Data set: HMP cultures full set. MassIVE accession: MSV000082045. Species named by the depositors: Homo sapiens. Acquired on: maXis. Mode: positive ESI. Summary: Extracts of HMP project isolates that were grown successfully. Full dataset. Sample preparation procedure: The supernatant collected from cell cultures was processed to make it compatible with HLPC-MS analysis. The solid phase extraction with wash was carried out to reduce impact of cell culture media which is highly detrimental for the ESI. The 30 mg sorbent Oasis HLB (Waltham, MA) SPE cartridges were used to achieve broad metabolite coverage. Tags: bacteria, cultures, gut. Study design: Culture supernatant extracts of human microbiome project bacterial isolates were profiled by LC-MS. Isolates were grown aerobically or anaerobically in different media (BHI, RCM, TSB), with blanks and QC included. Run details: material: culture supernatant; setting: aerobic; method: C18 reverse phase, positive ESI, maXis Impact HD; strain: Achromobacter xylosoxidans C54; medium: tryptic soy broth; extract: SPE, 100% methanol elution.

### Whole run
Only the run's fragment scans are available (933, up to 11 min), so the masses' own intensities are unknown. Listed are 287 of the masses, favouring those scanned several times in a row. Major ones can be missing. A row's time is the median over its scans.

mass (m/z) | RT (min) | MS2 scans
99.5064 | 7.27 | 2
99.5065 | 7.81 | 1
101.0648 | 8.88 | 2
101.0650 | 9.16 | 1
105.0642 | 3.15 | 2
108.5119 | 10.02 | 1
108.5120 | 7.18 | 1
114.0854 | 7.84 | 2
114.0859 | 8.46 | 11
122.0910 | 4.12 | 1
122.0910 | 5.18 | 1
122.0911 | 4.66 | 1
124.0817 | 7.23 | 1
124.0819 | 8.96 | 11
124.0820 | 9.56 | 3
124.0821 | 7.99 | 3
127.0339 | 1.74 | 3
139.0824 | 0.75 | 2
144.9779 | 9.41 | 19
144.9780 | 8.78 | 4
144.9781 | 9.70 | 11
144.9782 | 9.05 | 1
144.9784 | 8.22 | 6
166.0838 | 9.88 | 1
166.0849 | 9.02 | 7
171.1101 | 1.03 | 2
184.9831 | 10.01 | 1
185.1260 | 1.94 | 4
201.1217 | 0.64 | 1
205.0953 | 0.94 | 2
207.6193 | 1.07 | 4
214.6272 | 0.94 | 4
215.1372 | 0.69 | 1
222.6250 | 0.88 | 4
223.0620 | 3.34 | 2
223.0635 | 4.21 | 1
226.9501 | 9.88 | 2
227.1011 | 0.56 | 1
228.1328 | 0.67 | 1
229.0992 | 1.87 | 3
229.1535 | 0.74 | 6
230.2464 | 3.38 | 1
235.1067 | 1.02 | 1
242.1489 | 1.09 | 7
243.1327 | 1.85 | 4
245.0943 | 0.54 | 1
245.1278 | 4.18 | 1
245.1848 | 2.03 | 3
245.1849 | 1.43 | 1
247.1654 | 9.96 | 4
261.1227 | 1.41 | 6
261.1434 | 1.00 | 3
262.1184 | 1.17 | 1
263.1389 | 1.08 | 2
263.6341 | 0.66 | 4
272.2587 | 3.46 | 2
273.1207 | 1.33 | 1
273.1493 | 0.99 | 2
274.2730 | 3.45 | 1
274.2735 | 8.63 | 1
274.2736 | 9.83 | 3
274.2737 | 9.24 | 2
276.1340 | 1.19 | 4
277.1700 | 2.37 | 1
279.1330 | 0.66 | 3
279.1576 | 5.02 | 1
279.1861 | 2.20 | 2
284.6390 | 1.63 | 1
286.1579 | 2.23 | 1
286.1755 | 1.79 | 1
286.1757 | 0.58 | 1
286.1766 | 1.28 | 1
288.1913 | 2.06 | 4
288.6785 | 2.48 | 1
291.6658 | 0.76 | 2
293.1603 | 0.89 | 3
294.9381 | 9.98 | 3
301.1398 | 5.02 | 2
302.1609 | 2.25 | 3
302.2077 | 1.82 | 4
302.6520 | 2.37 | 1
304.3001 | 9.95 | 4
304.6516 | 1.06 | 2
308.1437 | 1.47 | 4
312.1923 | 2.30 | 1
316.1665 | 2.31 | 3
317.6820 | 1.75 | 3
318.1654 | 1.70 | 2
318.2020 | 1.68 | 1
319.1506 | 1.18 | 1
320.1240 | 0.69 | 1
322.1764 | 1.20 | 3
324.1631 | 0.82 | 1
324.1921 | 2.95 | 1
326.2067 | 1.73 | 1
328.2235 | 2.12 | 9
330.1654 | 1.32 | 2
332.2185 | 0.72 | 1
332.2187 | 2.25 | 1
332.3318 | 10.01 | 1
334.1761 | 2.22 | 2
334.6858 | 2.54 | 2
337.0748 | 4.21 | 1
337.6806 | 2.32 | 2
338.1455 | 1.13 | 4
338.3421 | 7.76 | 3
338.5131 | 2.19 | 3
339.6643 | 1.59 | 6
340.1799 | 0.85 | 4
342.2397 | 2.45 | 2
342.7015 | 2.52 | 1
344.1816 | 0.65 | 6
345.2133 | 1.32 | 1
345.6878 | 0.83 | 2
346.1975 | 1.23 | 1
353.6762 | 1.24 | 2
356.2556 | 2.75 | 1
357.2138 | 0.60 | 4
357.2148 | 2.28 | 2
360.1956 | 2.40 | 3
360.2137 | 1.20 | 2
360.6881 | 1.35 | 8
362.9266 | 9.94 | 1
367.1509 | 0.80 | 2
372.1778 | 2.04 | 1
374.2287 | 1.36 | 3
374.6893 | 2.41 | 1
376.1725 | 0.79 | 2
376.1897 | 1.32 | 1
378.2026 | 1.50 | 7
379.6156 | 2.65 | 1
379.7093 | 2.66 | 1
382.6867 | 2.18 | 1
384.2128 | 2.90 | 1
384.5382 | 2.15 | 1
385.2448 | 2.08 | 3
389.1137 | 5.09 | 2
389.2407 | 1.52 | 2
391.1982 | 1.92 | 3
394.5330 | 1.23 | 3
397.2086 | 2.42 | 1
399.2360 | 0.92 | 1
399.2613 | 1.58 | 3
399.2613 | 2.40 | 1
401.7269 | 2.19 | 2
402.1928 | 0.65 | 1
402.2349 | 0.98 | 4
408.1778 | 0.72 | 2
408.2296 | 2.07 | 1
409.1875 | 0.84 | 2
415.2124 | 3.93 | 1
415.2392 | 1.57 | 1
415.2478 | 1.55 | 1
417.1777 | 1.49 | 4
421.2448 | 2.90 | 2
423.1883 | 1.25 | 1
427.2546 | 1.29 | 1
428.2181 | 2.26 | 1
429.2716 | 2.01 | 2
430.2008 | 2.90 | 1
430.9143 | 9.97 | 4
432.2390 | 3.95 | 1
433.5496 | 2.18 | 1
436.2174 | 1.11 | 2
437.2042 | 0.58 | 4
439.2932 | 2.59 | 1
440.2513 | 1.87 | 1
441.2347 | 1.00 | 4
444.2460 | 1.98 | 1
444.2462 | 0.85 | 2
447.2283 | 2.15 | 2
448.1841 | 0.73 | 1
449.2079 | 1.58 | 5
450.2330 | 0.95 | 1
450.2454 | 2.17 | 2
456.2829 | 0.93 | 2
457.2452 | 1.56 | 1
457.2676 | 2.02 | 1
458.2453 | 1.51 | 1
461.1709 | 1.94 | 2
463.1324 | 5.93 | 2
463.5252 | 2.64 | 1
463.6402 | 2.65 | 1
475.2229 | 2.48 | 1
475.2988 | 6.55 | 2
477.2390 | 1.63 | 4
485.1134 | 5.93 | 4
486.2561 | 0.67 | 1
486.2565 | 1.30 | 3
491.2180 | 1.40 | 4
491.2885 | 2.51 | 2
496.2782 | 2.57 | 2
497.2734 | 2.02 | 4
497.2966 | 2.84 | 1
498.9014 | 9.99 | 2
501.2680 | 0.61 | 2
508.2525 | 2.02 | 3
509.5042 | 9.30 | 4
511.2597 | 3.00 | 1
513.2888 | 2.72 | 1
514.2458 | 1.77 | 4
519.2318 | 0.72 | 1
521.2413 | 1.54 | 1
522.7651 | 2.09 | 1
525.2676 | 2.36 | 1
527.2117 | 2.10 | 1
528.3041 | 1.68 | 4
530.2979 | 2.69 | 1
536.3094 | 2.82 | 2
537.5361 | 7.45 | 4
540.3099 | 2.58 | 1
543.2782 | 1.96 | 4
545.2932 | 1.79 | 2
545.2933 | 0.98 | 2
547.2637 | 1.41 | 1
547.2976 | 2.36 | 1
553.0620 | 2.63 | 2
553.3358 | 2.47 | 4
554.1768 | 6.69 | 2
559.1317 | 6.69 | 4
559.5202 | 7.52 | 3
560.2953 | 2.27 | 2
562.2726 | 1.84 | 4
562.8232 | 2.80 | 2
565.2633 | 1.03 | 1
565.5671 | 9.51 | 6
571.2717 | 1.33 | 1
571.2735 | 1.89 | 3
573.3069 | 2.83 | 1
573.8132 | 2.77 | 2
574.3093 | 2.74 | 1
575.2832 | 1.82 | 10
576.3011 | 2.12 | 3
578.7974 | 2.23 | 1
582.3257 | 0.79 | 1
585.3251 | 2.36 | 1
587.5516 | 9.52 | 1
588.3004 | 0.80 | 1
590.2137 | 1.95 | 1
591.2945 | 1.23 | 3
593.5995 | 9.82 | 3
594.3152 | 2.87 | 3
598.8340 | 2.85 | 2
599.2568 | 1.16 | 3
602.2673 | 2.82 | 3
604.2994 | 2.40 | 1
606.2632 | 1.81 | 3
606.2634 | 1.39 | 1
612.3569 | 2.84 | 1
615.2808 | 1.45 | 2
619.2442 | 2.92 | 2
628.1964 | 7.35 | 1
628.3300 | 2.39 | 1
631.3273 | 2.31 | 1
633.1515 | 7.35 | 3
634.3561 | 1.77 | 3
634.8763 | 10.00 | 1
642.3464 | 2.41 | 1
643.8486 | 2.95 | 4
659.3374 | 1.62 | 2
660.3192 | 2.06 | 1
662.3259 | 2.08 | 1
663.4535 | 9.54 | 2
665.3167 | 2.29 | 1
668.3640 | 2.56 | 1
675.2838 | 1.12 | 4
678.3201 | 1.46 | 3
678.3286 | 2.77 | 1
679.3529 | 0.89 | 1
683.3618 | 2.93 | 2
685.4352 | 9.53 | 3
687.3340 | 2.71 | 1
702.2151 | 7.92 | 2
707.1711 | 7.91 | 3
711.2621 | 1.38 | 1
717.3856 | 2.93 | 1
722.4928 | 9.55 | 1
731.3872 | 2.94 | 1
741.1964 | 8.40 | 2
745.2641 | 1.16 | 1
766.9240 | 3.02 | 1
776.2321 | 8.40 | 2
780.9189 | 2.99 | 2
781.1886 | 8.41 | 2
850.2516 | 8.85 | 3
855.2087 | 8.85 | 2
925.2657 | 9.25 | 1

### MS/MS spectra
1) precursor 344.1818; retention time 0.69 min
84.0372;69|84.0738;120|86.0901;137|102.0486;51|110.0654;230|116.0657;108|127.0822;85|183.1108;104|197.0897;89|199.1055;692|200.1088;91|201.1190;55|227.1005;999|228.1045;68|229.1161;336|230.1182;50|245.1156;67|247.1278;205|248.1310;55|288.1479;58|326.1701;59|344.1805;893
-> Ion C15H26N3O6+, likely [M+H]+ of C15H25N3O6; structure open.
Chance of each structure for C15H25N3O6 [M+H]+: Pro-Glu-Val, CC(C)C(NC(=O)C(CCC(=O)O)NC(=O)C1CCCN1)C(=O)O 0.10; something else 0.90
Peaks: 183.1108 = C9H15N2O2+ (C6H11NO4 lost); 227.1005 = C10H15N2O4+ (C5H11NO2 lost); 229.1161 = C10H17N2O4+ (C5H9NO2 lost); 247.1278 = C10H19N2O5+ (C5H7NO lost); 326.1701 = C15H24N3O5+ (H2O lost); 344.1805 = C15H26N3O6+ (precursor)

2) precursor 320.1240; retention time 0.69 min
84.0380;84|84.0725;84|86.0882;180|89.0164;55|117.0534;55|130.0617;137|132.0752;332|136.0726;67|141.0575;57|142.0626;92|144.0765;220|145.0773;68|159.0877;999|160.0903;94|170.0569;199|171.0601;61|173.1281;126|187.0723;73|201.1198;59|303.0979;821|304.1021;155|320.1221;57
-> Tentatively Tryptophyl-Aspartate, NC(Cc1c[nH]c2ccccc12)C(=O)NC(CC(=O)O)C(=O)O or a related isomer (C15H17N3O5, [M+H]+). Class: Carboxylic acids and derivatives.
Peaks: 117.0534 = C5H9O3+; 132.0752 = C4H10N3O2+ (C11H8O3 lost); 144.0765 = C5H10N3O2+ (C10H8O3 lost); 170.0569 = C8H10O4+•; 187.0723 = C7H11N2O4+ (C8H7NO lost); 303.0979 = C15H15N2O5+ (NH3 lost); 320.1221 = C15H18N3O5+ (precursor)

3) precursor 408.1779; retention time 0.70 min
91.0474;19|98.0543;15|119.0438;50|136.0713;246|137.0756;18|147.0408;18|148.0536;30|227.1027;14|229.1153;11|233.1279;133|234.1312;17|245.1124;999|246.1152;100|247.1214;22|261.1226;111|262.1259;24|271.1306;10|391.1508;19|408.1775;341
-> Likely Tyr-Pro-Glu, NC(Cc1ccc(O)cc1)C(=O)N1CCCC1C(=O)NC(CCC(=O)O)C(=O)O or a close isomer (C19H25N3O7, [M+H]+). Class: Polypeptides.
Peaks: 119.0438 = C3H7N2O3+; 136.0713 = C3H10N3O3+; 233.1279 = C13H17N2O2+ (C6H9NO5 lost); 245.1124 = C10H17N2O5+ (C9H9NO2 lost); 261.1226 = C14H17N2O3+ (C5H9NO4 lost); 408.1775 = C19H26N3O7+ (precursor)

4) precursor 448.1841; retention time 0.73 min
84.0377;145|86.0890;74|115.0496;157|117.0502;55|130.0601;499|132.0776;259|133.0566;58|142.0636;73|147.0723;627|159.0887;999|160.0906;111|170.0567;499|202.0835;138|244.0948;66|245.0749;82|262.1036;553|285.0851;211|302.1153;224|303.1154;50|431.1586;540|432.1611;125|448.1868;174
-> Tentatively NC(=O)CCC(NC(=O)C(CC(=O)O)NC(=O)C(N)Cc1c[nH]c2ccccc12)C(=O)O or a related isomer (C20H25N5O7, [M+H]+). Class: Polypeptides.
Peaks: 115.0496 = C4H7N2O2+; 130.0601 = C4H8N3O2+; 142.0636 = C10H8N+; 262.1036 = C9H16N3O6+ (C11H10N2O lost); 285.0851 = C15H13N2O4+ (C5H13N3O3 lost)

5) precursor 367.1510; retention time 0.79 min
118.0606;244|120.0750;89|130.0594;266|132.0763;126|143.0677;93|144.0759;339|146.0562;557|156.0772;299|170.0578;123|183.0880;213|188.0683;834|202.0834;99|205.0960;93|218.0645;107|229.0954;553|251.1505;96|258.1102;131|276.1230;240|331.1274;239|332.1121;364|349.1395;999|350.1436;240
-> Likely 1-beta-D-Glucopyranosyl-L-tryptophan, NC(Cc1cn(C2OC(CO)C(O)C(O)C2O)c2ccccc12)C(=O)O or a close isomer (C17H22N2O7, [M+H]+).
Peaks: 170.0578 = C8H10O4+•; 183.0880 = C9H13NO3+•; 205.0960 = C11H13N2O2+ (C6H10O5 lost); 218.0645 = C8H12NO6+ (C9H11NO lost); 229.0954 = C13H13N2O2+ (C4H10O5 lost); 258.1102 = C15H16NO3+ (C2H7NO4 lost); 276.1230 = C15H18NO4+ (C2H5NO3 lost); 331.1274 = C17H19N2O5+ (2 H2O lost); 332.1121 = C17H18NO6+ (H2O + NH3 lost); 349.1395 = C17H21N2O6+ (H2O lost)

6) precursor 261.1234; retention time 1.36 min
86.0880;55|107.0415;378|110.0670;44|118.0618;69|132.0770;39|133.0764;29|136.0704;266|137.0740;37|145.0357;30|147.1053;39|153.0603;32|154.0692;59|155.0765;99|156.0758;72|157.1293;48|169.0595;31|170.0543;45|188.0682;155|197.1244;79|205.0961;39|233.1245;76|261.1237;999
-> Ion C14H17N2O3+, likely [M+H]+ of C14H16N2O3; structure open.

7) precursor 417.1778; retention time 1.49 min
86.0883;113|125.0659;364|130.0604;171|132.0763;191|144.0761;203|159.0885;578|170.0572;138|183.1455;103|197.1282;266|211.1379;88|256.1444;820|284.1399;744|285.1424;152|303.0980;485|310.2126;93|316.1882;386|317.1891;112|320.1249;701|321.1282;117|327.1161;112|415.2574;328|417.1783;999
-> Likely O=C(O)CC(NC(=O)C(Cc1c[nH]c2ccccc12)NC(=O)C1CCCN1)C(=O)O or a close isomer (C20H24N4O6, [M+H]+).
Peaks: 130.0604 = C4H8N3O2+; 132.0763 = C4H10N3O2+; 144.0761 = C5H10N3O2+; 197.1282 = C10H17N2O2+; 256.1444 = C15H18N3O+ (C5H7NO5 lost); 303.0980 = C15H15N2O5+ (C5H10N2O lost); 316.1882 = C17H24N4O2+•; 417.1783 = C20H25N4O6+ (precursor)

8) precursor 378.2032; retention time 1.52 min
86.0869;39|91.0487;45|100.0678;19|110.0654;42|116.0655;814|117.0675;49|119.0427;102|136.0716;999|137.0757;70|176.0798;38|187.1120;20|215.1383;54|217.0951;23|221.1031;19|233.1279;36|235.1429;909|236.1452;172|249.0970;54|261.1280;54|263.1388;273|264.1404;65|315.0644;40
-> Ion C19H28N3O5+, likely [M+H]+ of C19H27N3O5; structure open. Class: Carboxylic acids and derivatives.
Chance of each structure for C19H27N3O5 [M+H]+: Tyr-Val-Pro, CC(C)C(NC(=O)C(N)Cc1ccc(O)cc1)C(=O)N1CCCC1C(=O)O 0.15; Val-Tyr-Pro, CC(C)C(N)C(=O)NC(Cc1ccc(O)cc1)C(=O)N1CCCC1C(=O)O 0.07; something else 0.78
Peaks: 136.0716 = C3H10N3O3+; 215.1383 = C10H19N2O3+ (C9H9NO2 lost); 235.1429 = C13H19N2O2+ (C6H9NO3 lost); 263.1388 = C14H19N2O3+ (C5H9NO2 lost)

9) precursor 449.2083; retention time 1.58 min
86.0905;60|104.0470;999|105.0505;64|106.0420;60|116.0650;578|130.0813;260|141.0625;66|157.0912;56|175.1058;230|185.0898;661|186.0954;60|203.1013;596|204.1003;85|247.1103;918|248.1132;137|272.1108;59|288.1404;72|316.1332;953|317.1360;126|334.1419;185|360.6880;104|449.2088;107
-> Tentatively CSCCC(NC(=O)C(NC(=O)C(N)C(C)O)C(C)O)C(=O)N1CCCC1C(=O)O or a related isomer (C18H32N4O7S, [M+H]+). Class: Carboxylic acids and derivatives.
Peaks: 203.1013 = C8H15N2O4+; 204.1003 = C12H14NO2+; 247.1103 = C10H19N2O3S+; 288.1404 = C17H22NOS+; 334.1419 = C13H24N3O5S+ (C5H9NO2 lost); 449.2088 = C18H33N4O7S+ (precursor)

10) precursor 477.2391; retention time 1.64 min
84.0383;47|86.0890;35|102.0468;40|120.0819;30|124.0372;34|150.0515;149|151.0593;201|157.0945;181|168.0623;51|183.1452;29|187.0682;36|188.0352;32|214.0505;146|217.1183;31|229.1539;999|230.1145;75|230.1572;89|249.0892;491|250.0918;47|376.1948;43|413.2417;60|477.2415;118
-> Ion C20H37N4O7S+, likely [M+H]+ of C20H36N4O7S; structure open. Class: Polypeptides.
Chance of each structure for C20H36N4O7S [M+H]+: CCC(C)C(NC(=O)C1CCCN1C(=O)C(CCS(C)=O)NC(=O)C(N)C(C)O)C(=O)O (in silico) 0.08; CC(C)CC(NC(=O)C1CCCN1C(=O)C(CCS(C)=O)NC(=O)C(N)C(C)O)C(=O)O (in silico) 0.03; something else 0.89
Peaks: 151.0593 = C5H11O5+; 214.0505 = C12H8NO3+; 229.1539 = C11H21N2O3+; 477.2415 = C20H37N4O7S+ (precursor)

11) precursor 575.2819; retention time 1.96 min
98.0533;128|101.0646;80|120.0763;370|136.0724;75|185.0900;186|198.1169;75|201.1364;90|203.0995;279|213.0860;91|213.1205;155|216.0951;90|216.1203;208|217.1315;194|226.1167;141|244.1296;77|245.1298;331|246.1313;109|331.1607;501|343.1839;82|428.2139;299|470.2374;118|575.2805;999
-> Tentatively NC(=O)CCC(NC(=O)C1CCCN1C(=O)C1CCCN1C(=O)C(N)Cc1ccccc1)C(=O)NC(CO)C(=O)O or a related isomer (C27H38N6O8, [M+H]+). Class: Polypeptides. A better scan would help confirm this.
Peaks: 120.0763 = C3H10N3O2+; 185.0900 = C6H11N5O2+•; 213.0860 = C9H13N2O4+; 213.1205 = C8H15N5O2+•; 216.0951 = C6H12N6O3+•; 244.1296 = C10H18N3O4+; 331.1607 = C13H23N4O6+; 470.2374 = C24H32N5O5+ (C3H7NO3 lost); 575.2805 = C27H39N6O8+ (precursor)

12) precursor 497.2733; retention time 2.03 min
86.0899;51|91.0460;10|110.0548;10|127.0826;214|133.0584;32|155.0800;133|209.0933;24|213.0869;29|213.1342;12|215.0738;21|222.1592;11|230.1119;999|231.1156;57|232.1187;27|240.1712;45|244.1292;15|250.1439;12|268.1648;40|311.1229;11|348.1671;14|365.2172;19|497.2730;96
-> Tentatively CCC(C)C(NC(=O)C1CCCN1C(=O)CN)C(=O)N1CCCC1C(=O)NC(CC(N)=O)C(=O)O or a related isomer (C22H36N6O7, [M+H]+). Class: Polypeptides.
Peaks: 230.1119 = C9H16N3O4+; 268.1648 = C13H22N3O3+; 497.2730 = C22H37N6O7+ (precursor)

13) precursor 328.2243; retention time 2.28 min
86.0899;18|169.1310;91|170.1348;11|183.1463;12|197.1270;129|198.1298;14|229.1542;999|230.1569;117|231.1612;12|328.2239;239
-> Ion C16H30N3O4+, likely [M+H]+ of C16H29N3O4; structure open. Class: Carboxylic acids and derivatives.
Chance of each structure for C16H29N3O4 [M+H]+: Diprotin B, CC(C)CC(NC(=O)C1CCCN1C(=O)C(N)C(C)C)C(=O)O 0.50; CCC(C)C(NC(=O)C1CCCN1C(=O)C(N)C(C)C)C(=O)O 0.31; something else 0.19
Peaks: 197.1270 = C10H17N2O2+ (C6H13NO2 lost); 229.1542 = C11H21N2O3+ (C5H9NO lost); 328.2239 = C16H30N3O4+ (precursor)

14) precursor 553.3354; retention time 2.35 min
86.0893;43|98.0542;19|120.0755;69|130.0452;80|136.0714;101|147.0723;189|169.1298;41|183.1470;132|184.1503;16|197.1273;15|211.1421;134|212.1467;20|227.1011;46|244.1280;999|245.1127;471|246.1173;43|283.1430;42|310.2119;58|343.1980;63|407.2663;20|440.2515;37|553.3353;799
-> Tentatively CC(C)CC(N)C(=O)N1CCCC1C(=O)NC(C(=O)N1CCCC1C(=O)NC(CCC(N)=O)C(=O)O)C(C)C or a related isomer (C26H44N6O7, [M+H]+).
Peaks: 120.0755 = C3H10N3O2+; 136.0714 = C3H10N3O3+; 227.1011 = C10H15N2O4+; 244.1280 = C10H18N3O4+; 283.1430 = C17H19N2O2+; 310.2119 = C16H28N3O3+; 553.3353 = C26H45N6O7+ (precursor)

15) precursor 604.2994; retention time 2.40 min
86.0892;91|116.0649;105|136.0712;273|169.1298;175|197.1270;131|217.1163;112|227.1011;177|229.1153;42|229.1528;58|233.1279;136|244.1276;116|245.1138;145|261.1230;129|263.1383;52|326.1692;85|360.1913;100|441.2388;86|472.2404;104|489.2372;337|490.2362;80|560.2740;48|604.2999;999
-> Tentatively beta-casochemotide-1, CC(C)C(NC(=O)C1CCCN1C(=O)C(N)Cc1ccc(O)cc1)C(=O)NC(CCC(=O)O)C(=O)N1CCCC1C(=O)O or a related isomer (C29H41N5O9, [M+H]+). Class: Polypeptides.
Peaks: 136.0712 = C3H10N3O3+; 197.1270 = C10H17N2O2+; 227.1011 = C10H15N2O4+; 229.1153 = C5H17N4O6+; 233.1279 = C13H17N2O2+; 244.1276 = C10H18N3O4+; 245.1138 = C10H17N2O5+; 261.1230 = C14H17N2O3+; 263.1383 = C14H19N2O3+; 326.1692 = C15H24N3O5+; 360.1913 = C19H26N3O4+; 441.2388 = C25H33N2O5+ (C4H9N3O4 lost); 560.2740 = C27H38N5O8+ (C2H4O lost); 604.2999 = C29H42N5O9+ (precursor)

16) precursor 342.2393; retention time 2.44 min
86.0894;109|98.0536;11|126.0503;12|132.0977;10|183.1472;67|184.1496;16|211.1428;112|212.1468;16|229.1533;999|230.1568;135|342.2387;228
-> [M+H]+ of C17H31N3O4: diprotin A, CCC(C)C(N)C(=O)N1CCCC1C(=O)NC(C(=O)O)C(C)CC, or an isomer much like it.
Chance of each structure for C17H31N3O4 [M+H]+: diprotin A, CCC(C)C(N)C(=O)N1CCCC1C(=O)NC(C(=O)O)C(C)CC 0.40; Ile-Pro-Leu, CCC(C)C(N)C(=O)N1CCCC1C(=O)NC(CC(C)C)C(=O)O 0.06; Leu-Pro-Ile, CCC(C)C(NC(=O)C1CCCN1C(=O)C(N)CC(C)C)C(=O)O 0.05; something else 0.49
Peaks: 211.1428 = C11H19N2O2+ (C6H13NO2 lost); 229.1533 = C11H21N2O3+ (C6H11NO lost); 342.2387 = C17H32N3O4+ (precursor)

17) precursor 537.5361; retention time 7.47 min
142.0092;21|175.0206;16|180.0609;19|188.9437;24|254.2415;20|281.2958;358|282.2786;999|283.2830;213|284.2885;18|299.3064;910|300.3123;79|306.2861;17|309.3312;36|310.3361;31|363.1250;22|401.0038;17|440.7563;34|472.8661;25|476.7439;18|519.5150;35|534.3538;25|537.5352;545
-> Tentatively N-[2-(hexadecanoylamino)ethyl]hexadecanamide, CCCCCCCCCCCCCCCC(=O)NCCNC(=O)CCCCCCCCCCCCCCC or a related isomer (C34H68N2O2, [M+H]+). Class: Fatty Acyls.
Peaks: 281.2958 = C18H37N2+; 282.2786 = C18H36NO+; 299.3064 = C18H39N2O+; 537.5352 = C34H69N2O2+ (precursor)

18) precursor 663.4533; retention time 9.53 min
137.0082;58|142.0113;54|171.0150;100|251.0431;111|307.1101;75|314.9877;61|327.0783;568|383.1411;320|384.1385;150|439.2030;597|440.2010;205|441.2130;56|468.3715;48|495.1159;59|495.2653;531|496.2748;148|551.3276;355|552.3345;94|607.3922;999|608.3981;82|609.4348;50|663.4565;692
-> C42H63O4P, [M+H]+: Tris(2,4-di-tert-butylphenyl)phosphate or an isomer (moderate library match). CC(C)(C)c1ccc(OP(=O)(Oc2ccc(C(C)(C)C)cc2C(C)(C)C)Oc2ccc(C(C)(C)C)cc2C(C)(C)C)c(C(C)(C)C)c1. Belongs to Organic phosphoric acids and derivatives.
Peaks: 383.1411 = C22H24O4P+; 439.2030 = C26H32O4P+; 495.2653 = C30H40O4P+ (C12H24 lost); 496.2748 = C30H41O4P+•; 551.3276 = C34H48O4P+ (C8H16 lost); 607.3922 = C38H56O4P+ (C4H8 lost); 663.4565 = C42H64O4P+ (precursor)

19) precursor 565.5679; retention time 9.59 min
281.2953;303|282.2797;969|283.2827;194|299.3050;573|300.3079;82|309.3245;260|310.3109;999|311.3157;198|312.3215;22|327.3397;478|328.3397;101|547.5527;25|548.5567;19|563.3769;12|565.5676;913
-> Likely N-[2-(hexadecanoylamino)ethyl]octadecanamide, CCCCCCCCCCCCCCCCCC(=O)NCCNC(=O)CCCCCCCCCCCCCCC or a close isomer (C36H72N2O2, [M+H]+). Class: Fatty Acyls.
Peaks: 281.2953 = C18H37N2+; 282.2797 = C18H36NO+; 299.3050 = C18H39N2O+; 309.3245 = C20H41N2+; 310.3109 = C20H40NO+; 565.5676 = C36H73N2O2+ (precursor)

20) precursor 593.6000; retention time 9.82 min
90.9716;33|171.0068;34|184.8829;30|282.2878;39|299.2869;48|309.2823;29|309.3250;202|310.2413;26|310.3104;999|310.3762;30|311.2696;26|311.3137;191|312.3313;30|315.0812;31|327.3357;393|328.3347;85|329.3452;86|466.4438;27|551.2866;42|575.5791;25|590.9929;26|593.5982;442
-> Likely CCCCCCCCCCCCCCCCCC(=O)NCCNC(=O)CCCCCCCCCCCCCCCCC or a close isomer (C38H76N2O2, [M+H]+). Class: Fatty Acyls.
Peaks: 309.3250 = C20H41N2+; 310.3104 = C20H40NO+; 327.3357 = C20H43N2O+; 593.5982 = C38H77N2O2+ (precursor)

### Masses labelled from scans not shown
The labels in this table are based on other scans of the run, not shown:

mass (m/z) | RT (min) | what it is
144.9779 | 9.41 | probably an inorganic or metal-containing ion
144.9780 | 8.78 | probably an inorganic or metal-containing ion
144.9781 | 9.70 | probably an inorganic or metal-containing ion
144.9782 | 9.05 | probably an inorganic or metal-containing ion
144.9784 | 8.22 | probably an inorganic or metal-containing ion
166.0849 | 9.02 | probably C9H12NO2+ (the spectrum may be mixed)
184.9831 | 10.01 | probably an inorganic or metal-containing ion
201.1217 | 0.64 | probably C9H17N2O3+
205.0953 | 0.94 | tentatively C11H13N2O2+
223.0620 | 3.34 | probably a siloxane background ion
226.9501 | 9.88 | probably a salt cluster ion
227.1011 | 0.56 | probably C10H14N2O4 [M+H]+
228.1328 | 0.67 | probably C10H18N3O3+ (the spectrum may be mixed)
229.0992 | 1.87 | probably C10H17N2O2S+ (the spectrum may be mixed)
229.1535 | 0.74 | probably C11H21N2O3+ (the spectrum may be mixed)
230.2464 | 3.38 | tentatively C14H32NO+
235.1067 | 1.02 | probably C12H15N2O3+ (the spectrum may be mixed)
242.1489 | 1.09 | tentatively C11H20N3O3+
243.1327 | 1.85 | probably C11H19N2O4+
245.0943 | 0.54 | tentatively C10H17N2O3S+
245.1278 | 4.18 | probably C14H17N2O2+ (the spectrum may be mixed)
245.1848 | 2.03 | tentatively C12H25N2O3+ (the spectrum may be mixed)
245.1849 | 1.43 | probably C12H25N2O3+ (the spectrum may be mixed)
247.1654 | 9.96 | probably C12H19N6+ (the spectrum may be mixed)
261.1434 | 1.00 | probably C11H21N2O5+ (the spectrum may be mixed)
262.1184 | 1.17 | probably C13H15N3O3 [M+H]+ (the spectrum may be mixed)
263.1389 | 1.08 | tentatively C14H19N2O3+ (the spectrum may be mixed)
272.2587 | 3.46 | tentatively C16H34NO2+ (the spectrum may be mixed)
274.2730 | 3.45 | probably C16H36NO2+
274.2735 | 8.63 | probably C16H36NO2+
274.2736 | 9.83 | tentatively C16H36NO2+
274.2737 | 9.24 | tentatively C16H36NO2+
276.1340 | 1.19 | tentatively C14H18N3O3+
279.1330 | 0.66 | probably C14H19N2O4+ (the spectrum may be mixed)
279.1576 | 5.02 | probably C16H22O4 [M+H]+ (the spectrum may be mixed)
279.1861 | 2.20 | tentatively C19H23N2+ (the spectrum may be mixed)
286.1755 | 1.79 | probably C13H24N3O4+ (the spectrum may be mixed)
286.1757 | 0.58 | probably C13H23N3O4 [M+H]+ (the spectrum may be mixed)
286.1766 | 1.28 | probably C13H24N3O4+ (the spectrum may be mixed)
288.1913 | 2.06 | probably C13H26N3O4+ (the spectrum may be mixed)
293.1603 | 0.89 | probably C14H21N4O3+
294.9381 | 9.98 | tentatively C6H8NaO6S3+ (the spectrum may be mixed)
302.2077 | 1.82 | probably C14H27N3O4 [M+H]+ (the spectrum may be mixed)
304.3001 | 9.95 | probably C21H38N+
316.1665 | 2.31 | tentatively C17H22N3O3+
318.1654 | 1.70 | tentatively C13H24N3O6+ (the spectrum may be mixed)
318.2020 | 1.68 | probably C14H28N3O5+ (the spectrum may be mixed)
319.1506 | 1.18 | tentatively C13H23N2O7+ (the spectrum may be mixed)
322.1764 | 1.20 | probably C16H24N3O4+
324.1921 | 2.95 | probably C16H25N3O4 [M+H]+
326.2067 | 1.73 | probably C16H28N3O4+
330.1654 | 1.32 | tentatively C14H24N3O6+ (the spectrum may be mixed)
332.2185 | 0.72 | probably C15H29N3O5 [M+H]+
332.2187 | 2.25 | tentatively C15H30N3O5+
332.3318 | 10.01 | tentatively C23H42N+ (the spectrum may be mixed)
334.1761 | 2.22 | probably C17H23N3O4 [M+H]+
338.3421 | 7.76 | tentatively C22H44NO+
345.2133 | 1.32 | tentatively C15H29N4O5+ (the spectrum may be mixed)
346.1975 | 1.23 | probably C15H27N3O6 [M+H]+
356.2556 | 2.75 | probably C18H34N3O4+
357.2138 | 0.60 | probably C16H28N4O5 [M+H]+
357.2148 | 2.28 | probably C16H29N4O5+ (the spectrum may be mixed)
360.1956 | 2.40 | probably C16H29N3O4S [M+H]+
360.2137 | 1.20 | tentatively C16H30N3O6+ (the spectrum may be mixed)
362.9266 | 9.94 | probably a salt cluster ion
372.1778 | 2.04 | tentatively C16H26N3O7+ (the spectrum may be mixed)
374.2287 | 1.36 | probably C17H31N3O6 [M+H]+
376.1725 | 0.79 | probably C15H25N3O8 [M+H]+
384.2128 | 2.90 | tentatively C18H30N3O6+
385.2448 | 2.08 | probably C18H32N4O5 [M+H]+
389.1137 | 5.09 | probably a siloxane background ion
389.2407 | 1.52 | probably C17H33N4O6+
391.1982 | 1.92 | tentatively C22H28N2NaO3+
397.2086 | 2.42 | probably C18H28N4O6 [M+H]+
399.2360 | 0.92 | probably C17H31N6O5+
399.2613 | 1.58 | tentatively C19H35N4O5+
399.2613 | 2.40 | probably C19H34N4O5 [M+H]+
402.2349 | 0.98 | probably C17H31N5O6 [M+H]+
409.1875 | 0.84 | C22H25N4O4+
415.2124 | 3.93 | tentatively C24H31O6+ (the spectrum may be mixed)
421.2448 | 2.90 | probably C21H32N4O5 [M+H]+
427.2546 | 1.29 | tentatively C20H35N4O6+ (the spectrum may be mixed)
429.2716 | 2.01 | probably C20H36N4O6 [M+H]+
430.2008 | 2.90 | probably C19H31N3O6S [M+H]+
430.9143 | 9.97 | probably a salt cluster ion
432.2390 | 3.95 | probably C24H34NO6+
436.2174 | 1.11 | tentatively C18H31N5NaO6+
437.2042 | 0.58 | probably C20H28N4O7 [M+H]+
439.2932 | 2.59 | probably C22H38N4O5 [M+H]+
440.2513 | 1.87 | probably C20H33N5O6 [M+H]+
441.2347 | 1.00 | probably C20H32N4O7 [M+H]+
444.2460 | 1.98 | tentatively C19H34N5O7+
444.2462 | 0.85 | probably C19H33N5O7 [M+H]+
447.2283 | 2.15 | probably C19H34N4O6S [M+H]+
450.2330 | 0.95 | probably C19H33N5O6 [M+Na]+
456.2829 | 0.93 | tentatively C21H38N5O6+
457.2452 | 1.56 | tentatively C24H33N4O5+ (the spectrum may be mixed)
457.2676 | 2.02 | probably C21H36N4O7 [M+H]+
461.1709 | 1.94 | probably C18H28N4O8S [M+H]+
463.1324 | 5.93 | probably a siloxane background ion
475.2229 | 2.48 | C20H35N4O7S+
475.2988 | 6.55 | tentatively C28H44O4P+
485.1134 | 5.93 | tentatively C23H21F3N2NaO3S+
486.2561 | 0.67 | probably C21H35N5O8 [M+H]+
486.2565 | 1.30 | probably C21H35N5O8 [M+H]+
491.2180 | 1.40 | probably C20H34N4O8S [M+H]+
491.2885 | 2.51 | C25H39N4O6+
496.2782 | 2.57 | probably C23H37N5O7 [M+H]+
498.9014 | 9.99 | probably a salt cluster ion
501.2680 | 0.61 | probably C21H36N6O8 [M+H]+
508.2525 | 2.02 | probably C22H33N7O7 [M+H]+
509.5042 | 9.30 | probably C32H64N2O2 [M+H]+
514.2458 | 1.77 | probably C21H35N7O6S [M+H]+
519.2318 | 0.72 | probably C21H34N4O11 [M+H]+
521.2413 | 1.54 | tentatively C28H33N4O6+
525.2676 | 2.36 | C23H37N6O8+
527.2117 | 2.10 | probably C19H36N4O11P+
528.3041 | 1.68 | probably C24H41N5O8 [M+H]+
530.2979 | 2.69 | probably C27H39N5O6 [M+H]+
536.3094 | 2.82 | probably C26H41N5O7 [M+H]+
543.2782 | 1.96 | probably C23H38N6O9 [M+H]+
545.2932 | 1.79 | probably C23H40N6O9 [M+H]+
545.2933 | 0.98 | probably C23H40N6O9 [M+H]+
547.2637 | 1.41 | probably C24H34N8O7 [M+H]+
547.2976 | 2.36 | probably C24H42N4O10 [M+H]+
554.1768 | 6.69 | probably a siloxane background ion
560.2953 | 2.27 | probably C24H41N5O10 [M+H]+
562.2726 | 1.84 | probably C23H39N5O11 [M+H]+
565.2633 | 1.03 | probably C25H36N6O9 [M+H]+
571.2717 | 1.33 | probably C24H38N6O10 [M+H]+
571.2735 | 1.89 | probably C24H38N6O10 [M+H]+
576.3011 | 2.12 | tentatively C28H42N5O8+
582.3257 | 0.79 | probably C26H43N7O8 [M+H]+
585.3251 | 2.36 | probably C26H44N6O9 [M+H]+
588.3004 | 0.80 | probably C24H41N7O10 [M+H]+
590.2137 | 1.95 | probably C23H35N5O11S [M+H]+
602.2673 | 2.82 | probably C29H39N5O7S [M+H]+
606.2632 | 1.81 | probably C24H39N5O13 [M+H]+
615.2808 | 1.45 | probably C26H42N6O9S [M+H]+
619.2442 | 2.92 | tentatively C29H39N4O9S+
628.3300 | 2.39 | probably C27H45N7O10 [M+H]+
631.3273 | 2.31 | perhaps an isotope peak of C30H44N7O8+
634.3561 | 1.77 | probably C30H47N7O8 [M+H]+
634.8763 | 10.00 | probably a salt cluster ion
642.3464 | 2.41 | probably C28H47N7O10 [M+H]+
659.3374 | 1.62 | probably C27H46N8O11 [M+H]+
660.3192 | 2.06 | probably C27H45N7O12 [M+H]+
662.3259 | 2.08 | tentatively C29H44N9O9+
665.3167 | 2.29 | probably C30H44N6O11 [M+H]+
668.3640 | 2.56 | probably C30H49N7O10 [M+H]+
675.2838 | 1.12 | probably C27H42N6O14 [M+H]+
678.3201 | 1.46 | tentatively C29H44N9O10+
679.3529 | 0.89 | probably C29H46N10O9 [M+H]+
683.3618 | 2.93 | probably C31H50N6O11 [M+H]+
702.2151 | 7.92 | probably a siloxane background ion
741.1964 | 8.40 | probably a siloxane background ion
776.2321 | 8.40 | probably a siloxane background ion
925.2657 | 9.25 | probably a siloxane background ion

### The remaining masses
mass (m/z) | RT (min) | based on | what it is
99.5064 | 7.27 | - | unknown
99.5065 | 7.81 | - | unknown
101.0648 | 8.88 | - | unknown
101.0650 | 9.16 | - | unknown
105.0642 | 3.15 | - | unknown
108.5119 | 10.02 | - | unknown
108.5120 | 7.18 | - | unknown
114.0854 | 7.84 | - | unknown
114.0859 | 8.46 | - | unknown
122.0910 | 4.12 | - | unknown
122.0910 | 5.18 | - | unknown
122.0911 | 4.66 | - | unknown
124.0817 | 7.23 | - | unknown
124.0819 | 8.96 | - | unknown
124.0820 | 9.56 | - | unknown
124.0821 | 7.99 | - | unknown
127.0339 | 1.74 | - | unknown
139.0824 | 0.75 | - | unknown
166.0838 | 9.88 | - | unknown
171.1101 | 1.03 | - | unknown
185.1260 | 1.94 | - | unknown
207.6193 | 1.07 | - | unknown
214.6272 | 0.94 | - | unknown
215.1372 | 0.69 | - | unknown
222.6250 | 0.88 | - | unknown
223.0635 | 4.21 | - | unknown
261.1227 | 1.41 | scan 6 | probably C14H16N2O3 [M+H]+
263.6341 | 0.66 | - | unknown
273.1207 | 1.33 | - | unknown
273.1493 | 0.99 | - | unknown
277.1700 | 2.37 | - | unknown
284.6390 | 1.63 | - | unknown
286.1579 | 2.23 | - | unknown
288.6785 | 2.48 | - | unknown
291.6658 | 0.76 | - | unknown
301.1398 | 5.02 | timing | probably [M+Na]+ of the molecule that gives 279.1576 (C16H22O4)
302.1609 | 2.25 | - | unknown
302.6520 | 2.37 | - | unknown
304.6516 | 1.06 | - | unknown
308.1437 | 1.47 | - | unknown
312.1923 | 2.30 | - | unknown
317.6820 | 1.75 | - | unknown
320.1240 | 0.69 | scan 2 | tentatively Tryptophyl-Aspartate or an isomer, C15H17N3O5 [M+H]+
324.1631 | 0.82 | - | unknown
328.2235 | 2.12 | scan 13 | probably C16H29N3O4 [M+H]+
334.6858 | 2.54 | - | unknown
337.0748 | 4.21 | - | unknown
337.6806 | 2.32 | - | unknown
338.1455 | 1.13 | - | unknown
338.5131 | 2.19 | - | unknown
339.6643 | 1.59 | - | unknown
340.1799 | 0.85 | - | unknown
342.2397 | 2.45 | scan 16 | diprotin A or an isomer, C17H31N3O4 [M+H]+
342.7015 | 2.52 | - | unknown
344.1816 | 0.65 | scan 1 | probably C15H25N3O6 [M+H]+
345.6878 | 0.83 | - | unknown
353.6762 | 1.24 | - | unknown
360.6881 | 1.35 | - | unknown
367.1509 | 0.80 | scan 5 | likely 1-beta-D-Glucopyranosyl-L-tryptophan or an isomer, C17H22N2O7 [M+H]+
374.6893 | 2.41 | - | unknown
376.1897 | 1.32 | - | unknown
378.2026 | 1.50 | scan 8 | probably C19H27N3O5 [M+H]+
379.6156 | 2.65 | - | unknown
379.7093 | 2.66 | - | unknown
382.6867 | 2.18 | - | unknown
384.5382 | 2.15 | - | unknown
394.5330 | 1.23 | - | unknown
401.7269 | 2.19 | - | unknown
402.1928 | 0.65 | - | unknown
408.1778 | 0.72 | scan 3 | likely Tyr-Pro-Glu or an isomer, C19H25N3O7 [M+H]+
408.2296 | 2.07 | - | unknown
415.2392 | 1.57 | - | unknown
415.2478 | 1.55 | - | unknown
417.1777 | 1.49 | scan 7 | likely O=C(O)CC(NC(=O)C(Cc1c[nH]c2ccccc12)NC(=O)C1CCCN1)C(=O)O or an isomer, C20H24N4O6 [M+H]+
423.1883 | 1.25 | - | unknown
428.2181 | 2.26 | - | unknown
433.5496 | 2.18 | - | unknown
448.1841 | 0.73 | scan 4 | tentatively NC(=O)CCC(NC(=O)C(CC(=O)O)NC(=O)C(N)Cc1c[nH]c2ccccc12)C(=O)O or an isomer, C20H25N5O7 [M+H]+
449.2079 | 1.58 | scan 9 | tentatively CSCCC(NC(=O)C(NC(=O)C(N)C(C)O)C(C)O)C(=O)N1CCCC1C(=O)O or an isomer, C18H32N4O7S [M+H]+
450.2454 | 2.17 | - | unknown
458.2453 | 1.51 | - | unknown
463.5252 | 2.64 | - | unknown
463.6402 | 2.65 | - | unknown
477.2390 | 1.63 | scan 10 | probably C20H36N4O7S [M+H]+
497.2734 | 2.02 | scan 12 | tentatively CCC(C)C(NC(=O)C1CCCN1C(=O)CN)C(=O)N1CCCC1C(=O)NC(CC(N)=O)C(=O)O or an isomer, C22H36N6O7 [M+H]+
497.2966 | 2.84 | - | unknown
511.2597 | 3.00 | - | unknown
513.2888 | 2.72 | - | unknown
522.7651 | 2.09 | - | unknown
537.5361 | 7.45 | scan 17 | tentatively N-[2-(hexadecanoylamino)ethyl]hexadecanamide or an isomer, C34H68N2O2 [M+H]+, usually a lab contaminant
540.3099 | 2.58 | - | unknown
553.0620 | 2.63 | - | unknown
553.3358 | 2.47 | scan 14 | tentatively CC(C)CC(N)C(=O)N1CCCC1C(=O)NC(C(=O)N1CCCC1C(=O)NC(CCC(N)=O)C(=O)O)C(C)C or an isomer, C26H44N6O7 [M+H]+
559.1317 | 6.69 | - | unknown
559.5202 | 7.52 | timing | probably [M+Na]+ of the molecule that gives 537.5361 (tentatively N-[2-(hexadecanoylamino)ethyl]hexadecanamide or an isomer), usually a lab contaminant
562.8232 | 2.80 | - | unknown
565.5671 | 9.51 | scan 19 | likely N-[2-(hexadecanoylamino)ethyl]octadecanamide or an isomer, C36H72N2O2 [M+H]+, usually a lab contaminant
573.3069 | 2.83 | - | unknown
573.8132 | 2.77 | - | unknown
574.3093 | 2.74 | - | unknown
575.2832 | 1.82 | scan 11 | tentatively NC(=O)CCC(NC(=O)C1CCCN1C(=O)C1CCCN1C(=O)C(N)Cc1ccccc1)C(=O)NC(CO)C(=O)O or an isomer, C27H38N6O8 [M+H]+
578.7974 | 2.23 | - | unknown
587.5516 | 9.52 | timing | probably [M+Na]+ of the molecule that gives 565.5671 (likely N-[2-(hexadecanoylamino)ethyl]octadecanamide or an isomer), usually a lab contaminant
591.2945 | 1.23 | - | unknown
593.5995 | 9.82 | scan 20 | likely CCCCCCCCCCCCCCCCCC(=O)NCCNC(=O)CCCCCCCCCCCCCCCCC or an isomer, C38H76N2O2 [M+H]+, usually a lab contaminant
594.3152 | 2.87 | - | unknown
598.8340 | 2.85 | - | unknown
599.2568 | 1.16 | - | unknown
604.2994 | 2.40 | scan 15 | tentatively beta-casochemotide-1 or an isomer, C29H41N5O9 [M+H]+
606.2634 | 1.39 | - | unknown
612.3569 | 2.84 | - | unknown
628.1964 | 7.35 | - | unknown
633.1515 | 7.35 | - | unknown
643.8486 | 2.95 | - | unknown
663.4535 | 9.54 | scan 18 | tentatively Tris(2,4-di-tert-butylphenyl)phosphate or an isomer, C42H63O4P [M+H]+, usually a lab contaminant
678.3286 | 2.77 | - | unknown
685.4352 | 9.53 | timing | probably [M+Na]+ of the molecule that gives 663.4535 (tentatively Tris(2,4-di-tert-butylphenyl)phosphate or an isomer), usually a lab contaminant
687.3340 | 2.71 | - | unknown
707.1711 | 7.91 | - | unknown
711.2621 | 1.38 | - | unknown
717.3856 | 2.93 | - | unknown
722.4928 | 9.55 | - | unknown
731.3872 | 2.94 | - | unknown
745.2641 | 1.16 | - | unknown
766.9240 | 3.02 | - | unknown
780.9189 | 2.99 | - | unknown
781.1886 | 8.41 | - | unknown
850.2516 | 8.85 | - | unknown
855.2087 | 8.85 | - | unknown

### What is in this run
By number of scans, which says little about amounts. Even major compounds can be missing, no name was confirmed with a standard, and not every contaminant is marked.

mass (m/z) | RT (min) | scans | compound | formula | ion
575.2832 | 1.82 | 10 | tentatively NC(=O)CCC(NC(=O)C1CCCN1C(=O)C1CCCN1C(=O)C(N)Cc1ccccc1)C(=O)NC(CO)C(=O)O or an isomer | C27H38N6O8 | [M+H]+
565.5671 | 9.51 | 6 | likely N-[2-(hexadecanoylamino)ethyl]octadecanamide or an isomer, usually a lab contaminant | C36H72N2O2 | [M+H]+
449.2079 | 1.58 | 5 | tentatively CSCCC(NC(=O)C(NC(=O)C(N)C(C)O)C(C)O)C(=O)N1CCCC1C(=O)O or an isomer | C18H32N4O7S | [M+H]+
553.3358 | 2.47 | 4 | tentatively CC(C)CC(N)C(=O)N1CCCC1C(=O)NC(C(=O)N1CCCC1C(=O)NC(CCC(N)=O)C(=O)O)C(C)C or an isomer | C26H44N6O7 | [M+H]+
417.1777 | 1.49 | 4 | likely O=C(O)CC(NC(=O)C(Cc1c[nH]c2ccccc12)NC(=O)C1CCCN1)C(=O)O or an isomer | C20H24N4O6 | [M+H]+
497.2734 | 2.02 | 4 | tentatively CCC(C)C(NC(=O)C1CCCN1C(=O)CN)C(=O)N1CCCC1C(=O)NC(CC(N)=O)C(=O)O or an isomer | C22H36N6O7 | [M+H]+
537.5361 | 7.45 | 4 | tentatively N-[2-(hexadecanoylamino)ethyl]hexadecanamide or an isomer, usually a lab contaminant | C34H68N2O2 | [M+H]+
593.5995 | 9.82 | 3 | likely CCCCCCCCCCCCCCCCCC(=O)NCCNC(=O)CCCCCCCCCCCCCCCCC or an isomer, usually a lab contaminant | C38H76N2O2 | [M+H]+
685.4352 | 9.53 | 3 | tentatively Tris(2,4-di-tert-butylphenyl)phosphate or an isomer, usually a lab contaminant | C42H63O4P | probably [M+Na]+
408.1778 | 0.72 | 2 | likely Tyr-Pro-Glu or an isomer | C19H25N3O7 | [M+H]+
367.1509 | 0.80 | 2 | likely 1-beta-D-Glucopyranosyl-L-tryptophan or an isomer | C17H22N2O7 | [M+H]+
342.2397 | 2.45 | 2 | diprotin A or an isomer | C17H31N3O4 | [M+H]+
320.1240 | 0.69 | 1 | tentatively Tryptophyl-Aspartate or an isomer | C15H17N3O5 | [M+H]+
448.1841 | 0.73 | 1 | tentatively NC(=O)CCC(NC(=O)C(CC(=O)O)NC(=O)C(N)Cc1c[nH]c2ccccc12)C(=O)O or an isomer | C20H25N5O7 | [M+H]+
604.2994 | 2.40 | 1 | tentatively beta-casochemotide-1 or an isomer | C29H41N5O9 | [M+H]+